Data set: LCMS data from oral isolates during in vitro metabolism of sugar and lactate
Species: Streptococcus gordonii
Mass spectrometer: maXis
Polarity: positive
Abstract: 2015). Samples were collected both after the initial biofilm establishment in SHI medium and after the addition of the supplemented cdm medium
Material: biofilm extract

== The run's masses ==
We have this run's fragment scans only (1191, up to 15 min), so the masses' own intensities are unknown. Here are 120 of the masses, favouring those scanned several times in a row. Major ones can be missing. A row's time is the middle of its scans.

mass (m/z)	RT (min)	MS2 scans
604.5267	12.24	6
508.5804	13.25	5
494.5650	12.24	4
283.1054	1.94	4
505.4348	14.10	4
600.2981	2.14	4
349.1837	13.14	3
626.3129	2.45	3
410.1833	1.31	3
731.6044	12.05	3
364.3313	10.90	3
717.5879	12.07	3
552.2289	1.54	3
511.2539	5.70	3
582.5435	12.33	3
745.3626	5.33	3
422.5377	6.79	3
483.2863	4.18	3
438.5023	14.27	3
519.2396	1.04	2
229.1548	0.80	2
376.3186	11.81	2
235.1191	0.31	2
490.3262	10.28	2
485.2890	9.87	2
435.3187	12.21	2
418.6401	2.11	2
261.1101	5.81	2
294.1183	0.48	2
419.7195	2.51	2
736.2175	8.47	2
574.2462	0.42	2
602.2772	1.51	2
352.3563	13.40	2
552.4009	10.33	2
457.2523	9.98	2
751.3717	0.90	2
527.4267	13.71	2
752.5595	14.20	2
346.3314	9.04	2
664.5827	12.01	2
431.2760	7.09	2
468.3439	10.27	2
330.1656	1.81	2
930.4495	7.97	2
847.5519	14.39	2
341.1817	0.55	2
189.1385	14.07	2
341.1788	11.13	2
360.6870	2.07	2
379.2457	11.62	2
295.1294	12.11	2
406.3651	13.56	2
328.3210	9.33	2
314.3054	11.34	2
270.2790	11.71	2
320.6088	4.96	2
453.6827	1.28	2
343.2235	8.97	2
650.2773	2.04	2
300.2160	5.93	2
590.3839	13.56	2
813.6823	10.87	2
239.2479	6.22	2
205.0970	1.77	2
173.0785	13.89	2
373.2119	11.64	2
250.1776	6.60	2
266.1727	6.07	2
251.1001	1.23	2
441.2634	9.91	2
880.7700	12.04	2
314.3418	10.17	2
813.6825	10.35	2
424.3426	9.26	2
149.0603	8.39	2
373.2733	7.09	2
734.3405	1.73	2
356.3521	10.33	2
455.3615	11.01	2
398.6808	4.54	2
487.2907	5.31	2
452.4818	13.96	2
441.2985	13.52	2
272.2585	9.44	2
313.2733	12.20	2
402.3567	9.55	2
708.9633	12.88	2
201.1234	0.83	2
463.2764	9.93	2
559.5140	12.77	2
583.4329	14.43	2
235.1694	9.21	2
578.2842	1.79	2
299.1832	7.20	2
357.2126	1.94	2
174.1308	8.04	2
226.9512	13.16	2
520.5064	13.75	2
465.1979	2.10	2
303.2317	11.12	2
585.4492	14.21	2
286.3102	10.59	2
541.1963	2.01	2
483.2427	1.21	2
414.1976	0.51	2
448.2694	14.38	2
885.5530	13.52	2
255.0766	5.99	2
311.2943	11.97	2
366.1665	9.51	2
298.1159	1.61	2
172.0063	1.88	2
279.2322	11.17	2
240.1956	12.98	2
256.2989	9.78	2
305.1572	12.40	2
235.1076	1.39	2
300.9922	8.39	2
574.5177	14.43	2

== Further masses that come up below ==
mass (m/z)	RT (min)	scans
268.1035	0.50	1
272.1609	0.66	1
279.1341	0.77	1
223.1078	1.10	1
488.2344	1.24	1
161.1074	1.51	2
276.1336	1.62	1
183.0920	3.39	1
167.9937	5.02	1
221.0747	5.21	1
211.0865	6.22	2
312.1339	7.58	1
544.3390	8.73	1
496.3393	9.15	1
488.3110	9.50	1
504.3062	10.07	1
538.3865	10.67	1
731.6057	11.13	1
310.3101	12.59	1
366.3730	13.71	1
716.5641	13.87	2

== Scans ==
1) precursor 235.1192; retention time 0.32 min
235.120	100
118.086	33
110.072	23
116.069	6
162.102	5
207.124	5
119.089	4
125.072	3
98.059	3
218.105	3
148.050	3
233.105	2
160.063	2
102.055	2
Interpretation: [M+H]+ of C11H14N4O2; best candidate, uncertain: Cyclo(his-pro), O=C1C(Cc2cnc[nH]2)N=C(O)C2CCCN12.
Structure candidates for C11H14N4O2 [M+H]+, most likely first:
  Cyclo(his-pro), O=C1C(Cc2cnc[nH]2)N=C(O)C2CCCN12: 0.61
  not listed: 0.39
Assigned peaks:
  98.059 C5H8NO+
  102.055 C4H8NO2+
  110.072 C5H8N3+
  116.069 C5H10NO2+
  118.086 C5H12NO2+
  125.072 C6H9N2O+
  148.050 C7H6N3O+ (loss of C4H9NO)
  162.102 C9H12N3+ (loss of C2H3NO2)
  207.124 C10H15N4O+ (loss of CO)
  235.120 C11H15N4O2+ precursor

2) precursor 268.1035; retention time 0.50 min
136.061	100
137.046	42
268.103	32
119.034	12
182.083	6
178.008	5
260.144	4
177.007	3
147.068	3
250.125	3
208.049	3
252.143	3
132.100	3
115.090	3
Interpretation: Likely Adenosine, Nc1ncnc2c1ncn2C1OC(CO)C(O)C1O (C10H13N5O4, [M+H]+). Class: Purine nucleosides.
Structure candidates for C10H13N5O4 [M+H]+, most likely first:
  Adenosine, Nc1ncnc2c1ncn2C1OC(CO)C(O)C1O: 0.77
  not listed: 0.23
Assigned peaks:
  136.061 C5H6N5+ protonated adenine
  137.046 C5H5N4O+
  268.103 C10H14N5O4+ precursor

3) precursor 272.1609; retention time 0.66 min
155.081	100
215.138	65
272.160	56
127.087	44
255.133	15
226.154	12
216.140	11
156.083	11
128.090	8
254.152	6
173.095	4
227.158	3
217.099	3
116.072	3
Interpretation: [M+H]+ of C12H21N3O4; a weak lead is Gly-Pro-Val, CC(C)C(NC(=O)C1CCCN1C(=O)CN)C(=O)O or something close to it.
Assigned peaks:
  127.087 C6H11N2O+
  155.081 C7H11N2O2+
  215.138 C10H19N2O3+ (loss of C2H3NO)
  226.154 C11H20N3O2+ (loss of CH2O2)
  255.133 C12H19N2O4+ (loss of NH3)
  272.160 C12H22N3O4+ precursor

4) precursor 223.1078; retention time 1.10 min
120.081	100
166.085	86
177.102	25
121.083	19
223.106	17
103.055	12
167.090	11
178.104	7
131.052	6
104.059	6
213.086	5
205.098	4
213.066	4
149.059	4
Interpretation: Formula C11H14N2O3, ion [M+H]+. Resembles Glycyl-L-phenylalanine (NCC(=O)NC(Cc1ccccc1)C(=O)O) but not peak for peak; possibly an isomer. Compound class: Carboxylic acids and derivatives.
Assigned peaks:
  103.055 C8H7+
  120.081 C8H10N+
  149.059 C9H9O2+ (loss of C2H6N2O)
  166.085 C9H12NO2+ (loss of C2H3NO)
  177.102 C10H13N2O+ (loss of CH2O2)
  205.098 C11H13N2O2+ (loss of H2O)
  223.106 C11H15N2O3+ precursor

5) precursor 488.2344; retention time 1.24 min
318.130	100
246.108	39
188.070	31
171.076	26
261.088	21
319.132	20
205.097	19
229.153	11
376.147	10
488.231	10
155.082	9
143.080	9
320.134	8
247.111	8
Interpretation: [M+H]+ of C24H33N5O4S; a weak lead is Cc1ncsc1-c1ccc(CNC(=O)C2CC(O)CN2C(=O)C(NC(=O)CN)C(C)(C)C)cc1 or something close to it. A better scan would help confirm this.
Assigned peaks:
  155.082 C7H11N2O2+
  171.076 C7H11N2O3+
  188.070 C11H10NO2+
  205.097 C11H13N2O2+
  229.153 C11H21N2O3+
  246.108 C13H16N3S+
  488.231 C24H34N5O4S+ precursor

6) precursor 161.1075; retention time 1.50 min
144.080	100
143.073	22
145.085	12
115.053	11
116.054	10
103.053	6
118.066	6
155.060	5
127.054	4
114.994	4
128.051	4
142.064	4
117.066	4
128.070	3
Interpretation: Likely Tryptamine, NCCc1c[nH]c2ccccc12 (C10H12N2, [M+H]+). Class: Indoles and derivatives. A better scan would help confirm this.
Structure candidates for C10H12N2 [M+H]+, most likely first:
  Tryptamine, NCCc1c[nH]c2ccccc12: 0.78
  not listed: 0.22
Assigned peaks:
  103.053 C8H7+ (loss of C2H6N2)
  115.053 C9H7+ (loss of CH6N2)
  118.066 C8H8N+ (loss of C2H5N)
  144.080 C10H10N+ (loss of NH3)

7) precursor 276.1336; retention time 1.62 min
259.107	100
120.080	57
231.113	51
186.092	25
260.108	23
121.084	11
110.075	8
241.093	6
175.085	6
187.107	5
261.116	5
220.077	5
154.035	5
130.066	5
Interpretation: [M+H]+ of C14H17N3O3; a weak lead is Cyclo(S-Phe-S-Gln), NC(=O)CCC1NC(=O)C(Cc2ccccc2)NC1=O or something close to it. Class: Carboxylic acids and derivatives.
Assigned peaks:
  120.080 C8H10N+
  130.066 C9H8N+
  175.085 C10H11N2O+
  186.092 C12H12NO+ (loss of C2H6N2O2)
  187.107 C8H15N2O3+ (loss of C6H3N)
  231.113 C13H15N2O2+ (loss of CH3NO)
  259.107 C14H15N2O3+ (loss of NH3)

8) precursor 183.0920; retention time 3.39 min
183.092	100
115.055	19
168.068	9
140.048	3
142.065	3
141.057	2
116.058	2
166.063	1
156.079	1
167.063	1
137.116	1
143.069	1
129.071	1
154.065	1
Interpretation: C12H10N2, seen as [M+H]+; assigned to Harman, Cc1nccc2c1[nH]c1ccccc12. Class: Harmala alkaloids.
Structure candidates for C12H10N2 [M+H]+, most likely first:
  Harman, Cc1nccc2c1[nH]c1ccccc12: 0.90
  not listed: 0.10
Assigned peaks:
  115.055 C9H7+ (loss of C3H4N2)
  129.071 C10H9+ (loss of C2H2N2)
  140.048 C10H6N+ (loss of C2H5N)
  142.065 C10H8N+ (loss of C2H3N)
  154.065 C11H8N+ (loss of CH3N)
  156.079 C11H10N+ (loss of HCN)
  166.063 C12H8N+ (loss of NH3)
  183.092 C12H11N2+ precursor

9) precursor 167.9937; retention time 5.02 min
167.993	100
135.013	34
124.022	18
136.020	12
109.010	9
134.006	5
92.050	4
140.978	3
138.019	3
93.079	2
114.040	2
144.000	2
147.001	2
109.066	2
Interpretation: Likely 2-Mercaptobenzothiazole, Sc1nc2ccccc2s1 (C7H5NS2, [M+H]+). Class: Benzothiazoles.
Structure candidates for C7H5NS2 [M+H]+, most likely first:
  2-Mercaptobenzothiazole, Sc1nc2ccccc2s1: 0.89
  not listed: 0.11
Assigned peaks:
  92.050 C6H6N+ (loss of CS2)
  109.010 C6H5S+ (loss of CHNS)
  124.022 C6H6NS+ (loss of CS)
  134.006 C7H4NS+ (loss of H2S)
  136.020 C7H6NS+ (loss of S)
  167.993 C7H6NS2+ precursor

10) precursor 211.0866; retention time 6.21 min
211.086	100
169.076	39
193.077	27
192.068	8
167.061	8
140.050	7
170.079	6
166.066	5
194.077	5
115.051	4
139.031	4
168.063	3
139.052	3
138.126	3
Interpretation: Likely 1-acetyl beta carboline, CC(=O)c1nccc2c1[nH]c1ccccc12 (C13H10N2O, [M+H]+). Class: Harmala alkaloids.
Structure candidates for C13H10N2O [M+H]+, most likely first:
  1-acetyl beta carboline, CC(=O)c1nccc2c1[nH]c1ccccc12: 0.89
  not listed: 0.11
Assigned peaks:
  140.050 C10H6N+ (loss of C3H5NO)
  166.066 C12H8N+ (loss of CH3NO)
  167.061 C11H7N2+ (loss of C2H4O)
  169.076 C11H9N2+ (loss of C2H2O)
  193.077 C13H9N2+ (loss of H2O)
  211.086 C13H11N2O+ precursor

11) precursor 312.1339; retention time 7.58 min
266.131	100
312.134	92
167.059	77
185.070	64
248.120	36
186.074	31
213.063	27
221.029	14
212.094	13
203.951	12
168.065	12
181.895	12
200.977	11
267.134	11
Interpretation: [M+H]+ of C17H17N3O3; best candidate, uncertain: CC(C)C(NC(=O)c1cc2c(cn1)[nH]c1ccccc12)C(=O)O.
Structure candidates for C17H17N3O3 [M+H]+, most likely first:
  CC(C)C(NC(=O)c1cc2c(cn1)[nH]c1ccccc12)C(=O)O: 0.53
  CC(C)C(NC(=O)c1nccc2c1[nH]c1ccccc12)C(=O)O (in silico): 0.05
  not listed: 0.42
Assigned peaks:
  167.059 C11H7N2+
  185.070 C11H9N2O+
  213.063 C12H9N2O2+ (loss of C5H9NO)
  248.120 C16H14N3+ (loss of CH2O2 + H2O)
  266.131 C16H16N3O+ (loss of CH2O2)
  312.134 C17H18N3O3+ precursor

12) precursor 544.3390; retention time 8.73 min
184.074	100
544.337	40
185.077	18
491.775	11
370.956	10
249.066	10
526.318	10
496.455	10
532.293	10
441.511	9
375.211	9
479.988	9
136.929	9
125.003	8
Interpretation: Tentatively the lipid LPC 20:4 (C28H50NO7P, [M+H]+).
Assigned peaks:
  249.066 C13H14O3P+
  544.337 C28H51NO7P+ precursor

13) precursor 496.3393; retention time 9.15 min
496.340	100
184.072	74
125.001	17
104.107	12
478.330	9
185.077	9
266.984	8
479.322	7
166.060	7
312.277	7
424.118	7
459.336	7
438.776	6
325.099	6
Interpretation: LPC 16:0, C24H50NO7P, [M+H]+; lysophosphatidylcholine by its class-specific fragments.
Assigned peaks:
  104.107 C5H14NO+
  125.001 C2H6O4P+
  184.072 C5H15NO4P+
  478.330 C24H49NO6P+ (loss of H2O)
  496.340 C24H51NO7P+ precursor

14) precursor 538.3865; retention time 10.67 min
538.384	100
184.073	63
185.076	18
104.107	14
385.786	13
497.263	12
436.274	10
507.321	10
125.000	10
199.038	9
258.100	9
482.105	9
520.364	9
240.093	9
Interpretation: LPC 19:0, C27H56NO7P, [M+H]+; lysophosphatidylcholine by its class-specific fragments.
Assigned peaks:
  104.107 C5H14NO+
  125.000 C2H6O4P+
  538.384 C27H57NO7P+ precursor

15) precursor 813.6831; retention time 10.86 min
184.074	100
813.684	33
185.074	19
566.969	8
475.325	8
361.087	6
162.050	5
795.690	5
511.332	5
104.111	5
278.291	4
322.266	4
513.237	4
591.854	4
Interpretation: SM 42:2;O2, C47H93N2O6P, [M+H]+; sphingomyelin by its class-specific fragments.
Assigned peaks:
  475.325 C24H48N2O5P+
  813.684 C47H94N2O6P+ precursor

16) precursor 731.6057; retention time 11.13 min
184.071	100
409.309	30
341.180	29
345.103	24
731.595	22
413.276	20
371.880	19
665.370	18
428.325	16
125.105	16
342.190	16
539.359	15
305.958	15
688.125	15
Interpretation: sphingomyelin; SM 36:1;O2; C41H83N2O6P; [M+H]+.
Assigned peaks:
  409.309 C21H46O5P+
  413.276 C18H42N2O6P+
  428.325 C24H47NO3P+

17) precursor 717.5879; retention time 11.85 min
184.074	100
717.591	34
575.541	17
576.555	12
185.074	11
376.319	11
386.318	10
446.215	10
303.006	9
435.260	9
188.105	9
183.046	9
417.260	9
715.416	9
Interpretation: Probably SM 35:1;O2, C40H81N2O6P, as [M+H]+.
Assigned peaks:
  188.105 C12H14NO+
  376.319 C24H42NO2+
  435.260 C20H40N2O6P+
  717.591 C40H82N2O6P+ precursor

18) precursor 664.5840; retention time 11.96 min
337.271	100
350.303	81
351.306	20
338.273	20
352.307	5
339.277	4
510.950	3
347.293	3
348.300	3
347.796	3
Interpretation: Tentatively the lipid Cer 39:0;O4 (C39H79NO5, [M+Na]+).

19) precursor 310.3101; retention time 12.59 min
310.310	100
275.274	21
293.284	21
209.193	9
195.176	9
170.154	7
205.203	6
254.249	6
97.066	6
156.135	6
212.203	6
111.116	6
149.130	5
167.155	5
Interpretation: Tentatively the lipid FA 20:1 amide (C20H39NO, [M+H]+). A better scan would help confirm this.
Assigned peaks:
  97.066 C6H9O+
  111.116 C8H15+
  149.130 C11H17+
  170.154 C10H20NO+
  195.176 C13H23O+
  254.249 C16H32NO+ (loss of C4H8)
  275.274 C20H35+ (loss of H2O + NH3)
  293.284 C20H37O+ (loss of NH3)
  310.310 C20H40NO+ precursor

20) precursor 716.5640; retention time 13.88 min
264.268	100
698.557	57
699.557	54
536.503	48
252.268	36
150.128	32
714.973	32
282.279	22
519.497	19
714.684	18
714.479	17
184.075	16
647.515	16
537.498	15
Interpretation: Tentatively the lipid HexCer 34:1;O3 (C40H77NO9, [M+H]+).
Assigned peaks:
  150.128 C10H16N+
  184.075 C12H10NO+
  252.268 C17H34N+
  264.268 C18H34N+
  282.279 C18H36NO+
  519.497 C38H63+
  536.503 C34H66NO3+
  537.498 C38H65O+
  698.557 C40H76NO8+ (loss of H2O)

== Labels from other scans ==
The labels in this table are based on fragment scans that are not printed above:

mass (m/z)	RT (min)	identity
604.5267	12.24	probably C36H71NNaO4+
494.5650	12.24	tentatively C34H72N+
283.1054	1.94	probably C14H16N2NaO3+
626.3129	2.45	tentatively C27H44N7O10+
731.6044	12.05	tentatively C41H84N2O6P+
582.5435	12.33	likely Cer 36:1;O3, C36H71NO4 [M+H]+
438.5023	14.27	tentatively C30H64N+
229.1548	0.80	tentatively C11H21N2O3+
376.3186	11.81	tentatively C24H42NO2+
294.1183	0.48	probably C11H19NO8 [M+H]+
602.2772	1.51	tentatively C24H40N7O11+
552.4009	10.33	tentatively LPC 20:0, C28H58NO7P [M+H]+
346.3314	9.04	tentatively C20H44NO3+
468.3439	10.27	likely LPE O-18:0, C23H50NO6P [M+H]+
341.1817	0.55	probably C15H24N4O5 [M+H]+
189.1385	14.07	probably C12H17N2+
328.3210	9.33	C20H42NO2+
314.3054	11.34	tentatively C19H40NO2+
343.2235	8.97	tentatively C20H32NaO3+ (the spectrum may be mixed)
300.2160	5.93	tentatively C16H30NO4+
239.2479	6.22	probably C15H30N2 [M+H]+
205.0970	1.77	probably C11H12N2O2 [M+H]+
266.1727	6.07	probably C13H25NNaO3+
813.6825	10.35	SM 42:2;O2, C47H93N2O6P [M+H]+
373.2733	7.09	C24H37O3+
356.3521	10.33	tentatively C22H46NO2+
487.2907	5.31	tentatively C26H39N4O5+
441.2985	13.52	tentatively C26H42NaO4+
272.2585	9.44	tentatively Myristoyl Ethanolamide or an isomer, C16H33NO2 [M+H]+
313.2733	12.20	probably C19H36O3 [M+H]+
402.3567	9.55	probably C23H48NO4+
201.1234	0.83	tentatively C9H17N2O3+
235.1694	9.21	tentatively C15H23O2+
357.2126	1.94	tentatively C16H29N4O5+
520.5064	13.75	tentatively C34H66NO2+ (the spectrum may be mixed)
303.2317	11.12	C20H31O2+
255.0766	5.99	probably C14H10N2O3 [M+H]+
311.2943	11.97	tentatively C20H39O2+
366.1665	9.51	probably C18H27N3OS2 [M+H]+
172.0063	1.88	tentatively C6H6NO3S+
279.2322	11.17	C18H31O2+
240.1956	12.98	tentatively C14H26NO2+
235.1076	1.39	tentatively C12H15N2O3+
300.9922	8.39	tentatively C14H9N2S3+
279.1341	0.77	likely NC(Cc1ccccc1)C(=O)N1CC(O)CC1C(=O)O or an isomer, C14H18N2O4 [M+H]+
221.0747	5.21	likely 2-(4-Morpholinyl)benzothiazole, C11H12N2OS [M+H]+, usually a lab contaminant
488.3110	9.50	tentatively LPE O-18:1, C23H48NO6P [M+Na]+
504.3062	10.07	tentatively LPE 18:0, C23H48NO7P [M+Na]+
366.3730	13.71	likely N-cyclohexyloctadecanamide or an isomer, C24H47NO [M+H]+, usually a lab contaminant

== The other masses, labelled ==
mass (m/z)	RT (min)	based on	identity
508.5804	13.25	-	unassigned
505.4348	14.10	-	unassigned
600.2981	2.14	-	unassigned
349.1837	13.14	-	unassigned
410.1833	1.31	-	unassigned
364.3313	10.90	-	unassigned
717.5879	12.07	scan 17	likely SM 35:1;O2, C40H81N2O6P [M+H]+
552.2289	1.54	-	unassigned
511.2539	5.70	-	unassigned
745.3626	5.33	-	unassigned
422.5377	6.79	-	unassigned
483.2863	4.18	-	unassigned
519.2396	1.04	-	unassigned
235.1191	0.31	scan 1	tentatively Cyclo(his-pro), C11H14N4O2 [M+H]+
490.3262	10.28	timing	probably [M+Na]+ of the molecule that gives 468.3439 (likely LPE O-18:0)
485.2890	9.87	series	likely a PEG-type polymer or detergent, one of a series 44.026 Da apart in neutral mass
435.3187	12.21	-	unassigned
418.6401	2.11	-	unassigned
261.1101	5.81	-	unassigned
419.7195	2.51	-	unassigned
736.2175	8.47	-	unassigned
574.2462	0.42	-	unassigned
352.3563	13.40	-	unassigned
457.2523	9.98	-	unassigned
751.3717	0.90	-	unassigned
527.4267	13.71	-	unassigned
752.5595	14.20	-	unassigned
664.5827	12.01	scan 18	tentatively Cer 39:0;O4, C39H79NO5 [M+Na]+
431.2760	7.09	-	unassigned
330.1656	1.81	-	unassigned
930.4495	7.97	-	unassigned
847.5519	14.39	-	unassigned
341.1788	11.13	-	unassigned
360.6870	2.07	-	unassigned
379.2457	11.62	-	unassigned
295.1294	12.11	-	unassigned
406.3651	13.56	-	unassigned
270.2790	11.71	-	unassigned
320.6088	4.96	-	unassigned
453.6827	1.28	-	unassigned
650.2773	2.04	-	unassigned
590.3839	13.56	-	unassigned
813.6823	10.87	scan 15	SM 42:2;O2, C47H93N2O6P [M+H]+
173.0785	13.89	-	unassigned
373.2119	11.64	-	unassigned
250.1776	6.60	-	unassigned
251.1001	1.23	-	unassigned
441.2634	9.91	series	likely a PEG-type polymer or detergent, one of a series 44.026 Da apart in neutral mass
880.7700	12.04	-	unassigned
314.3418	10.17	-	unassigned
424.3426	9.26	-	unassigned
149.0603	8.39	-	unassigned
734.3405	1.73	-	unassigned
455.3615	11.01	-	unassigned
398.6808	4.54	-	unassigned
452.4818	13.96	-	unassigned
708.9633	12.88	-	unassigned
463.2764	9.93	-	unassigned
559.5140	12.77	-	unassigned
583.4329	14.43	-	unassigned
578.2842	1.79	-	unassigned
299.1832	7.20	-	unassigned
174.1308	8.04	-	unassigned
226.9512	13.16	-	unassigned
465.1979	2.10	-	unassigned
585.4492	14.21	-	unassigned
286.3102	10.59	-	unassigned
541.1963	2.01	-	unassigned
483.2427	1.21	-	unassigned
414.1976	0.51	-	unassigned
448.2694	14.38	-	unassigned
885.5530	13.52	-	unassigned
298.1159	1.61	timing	probably [M+Na]+ of the molecule that gives 276.1336 (tentatively Cyclo(S-Phe-S-Gln) or an isomer)
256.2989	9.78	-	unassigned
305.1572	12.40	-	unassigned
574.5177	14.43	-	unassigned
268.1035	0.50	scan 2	likely Adenosine, C10H13N5O4 [M+H]+
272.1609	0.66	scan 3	tentatively Gly-Pro-Val or an isomer, C12H21N3O4 [M+H]+
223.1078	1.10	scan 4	tentatively Glycyl-L-phenylalanine or an isomer, C11H14N2O3 [M+H]+
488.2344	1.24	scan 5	tentatively Cc1ncsc1-c1ccc(CNC(=O)C2CC(O)CN2C(=O)C(NC(=O)CN)C(C)(C)C)cc1 or an isomer, C24H33N5O4S [M+H]+
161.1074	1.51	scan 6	likely Tryptamine, C10H12N2 [M+H]+
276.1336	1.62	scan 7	tentatively Cyclo(S-Phe-S-Gln) or an isomer, C14H17N3O3 [M+H]+
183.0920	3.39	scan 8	Harman, C12H10N2 [M+H]+
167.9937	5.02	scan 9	likely 2-Mercaptobenzothiazole, C7H5NS2 [M+H]+, usually a lab contaminant
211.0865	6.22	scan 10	likely 1-acetyl beta carboline, C13H10N2O [M+H]+
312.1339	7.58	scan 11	tentatively CC(C)C(NC(=O)c1cc2c(cn1)[nH]c1ccccc12)C(=O)O, C17H17N3O3 [M+H]+
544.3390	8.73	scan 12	tentatively LPC 20:4, C28H50NO7P [M+H]+
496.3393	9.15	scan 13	LPC 16:0, C24H50NO7P [M+H]+
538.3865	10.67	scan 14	LPC 19:0, C27H56NO7P [M+H]+
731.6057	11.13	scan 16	SM 36:1;O2, C41H83N2O6P [M+H]+
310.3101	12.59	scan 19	tentatively FA 20:1 amide, C20H39NO [M+H]+
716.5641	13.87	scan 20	tentatively HexCer 34:1;O3, C40H77NO9 [M+H]+

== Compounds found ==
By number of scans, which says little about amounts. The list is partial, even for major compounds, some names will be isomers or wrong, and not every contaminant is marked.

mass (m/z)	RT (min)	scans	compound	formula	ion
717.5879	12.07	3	likely SM 35:1;O2	C40H81N2O6P	[M+H]+
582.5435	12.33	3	likely Cer 36:1;O3	C36H71NO4	[M+H]+
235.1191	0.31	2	tentatively Cyclo(his-pro)	C11H14N4O2	[M+H]+
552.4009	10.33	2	tentatively LPC 20:0	C28H58NO7P	[M+H]+
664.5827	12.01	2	tentatively Cer 39:0;O4	C39H79NO5	[M+Na]+
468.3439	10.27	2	likely LPE O-18:0	C23H50NO6P	[M+H]+
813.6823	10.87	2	SM 42:2;O2	C47H93N2O6P	[M+H]+
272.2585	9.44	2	tentatively Myristoyl Ethanolamide or an isomer	C16H33NO2	[M+H]+
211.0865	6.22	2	likely 1-acetyl beta carboline	C13H10N2O	[M+H]+
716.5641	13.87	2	tentatively HexCer 34:1;O3	C40H77NO9	[M+H]+
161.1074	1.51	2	likely Tryptamine	C10H12N2	[M+H]+
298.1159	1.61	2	tentatively Cyclo(S-Phe-S-Gln) or an isomer	C14H17N3O3	probably [M+Na]+
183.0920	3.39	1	Harman	C12H10N2	[M+H]+
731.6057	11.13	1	SM 36:1;O2	C41H83N2O6P	[M+H]+
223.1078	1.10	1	tentatively Glycyl-L-phenylalanine or an isomer	C11H14N2O3	[M+H]+
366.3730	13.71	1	likely N-cyclohexyloctadecanamide or an isomer, usually a lab contaminant	C24H47NO	[M+H]+
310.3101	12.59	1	tentatively FA 20:1 amide	C20H39NO	[M+H]+
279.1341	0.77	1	likely NC(Cc1ccccc1)C(=O)N1CC(O)CC1C(=O)O or an isomer	C14H18N2O4	[M+H]+
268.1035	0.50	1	likely Adenosine	C10H13N5O4	[M+H]+
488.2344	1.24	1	tentatively Cc1ncsc1-c1ccc(CNC(=O)C2CC(O)CN2C(=O)C(NC(=O)CN)C(C)(C)C)cc1 or an isomer	C24H33N5O4S	[M+H]+
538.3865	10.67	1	LPC 19:0	C27H56NO7P	[M+H]+
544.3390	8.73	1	tentatively LPC 20:4	C28H50NO7P	[M+H]+
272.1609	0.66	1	tentatively Gly-Pro-Val or an isomer	C12H21N3O4	[M+H]+
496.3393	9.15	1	LPC 16:0	C24H50NO7P	[M+H]+
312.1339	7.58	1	tentatively CC(C)C(NC(=O)c1cc2c(cn1)[nH]c1ccccc12)C(=O)O	C17H17N3O3	[M+H]+
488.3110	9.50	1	tentatively LPE O-18:1	C23H48NO6P	[M+Na]+
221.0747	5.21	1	likely 2-(4-Morpholinyl)benzothiazole, usually a lab contaminant	C11H12N2OS	[M+H]+
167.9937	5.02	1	likely 2-Mercaptobenzothiazole, usually a lab contaminant	C7H5NS2	[M+H]+
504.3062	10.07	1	tentatively LPE 18:0	C23H48NO7P	[M+Na]+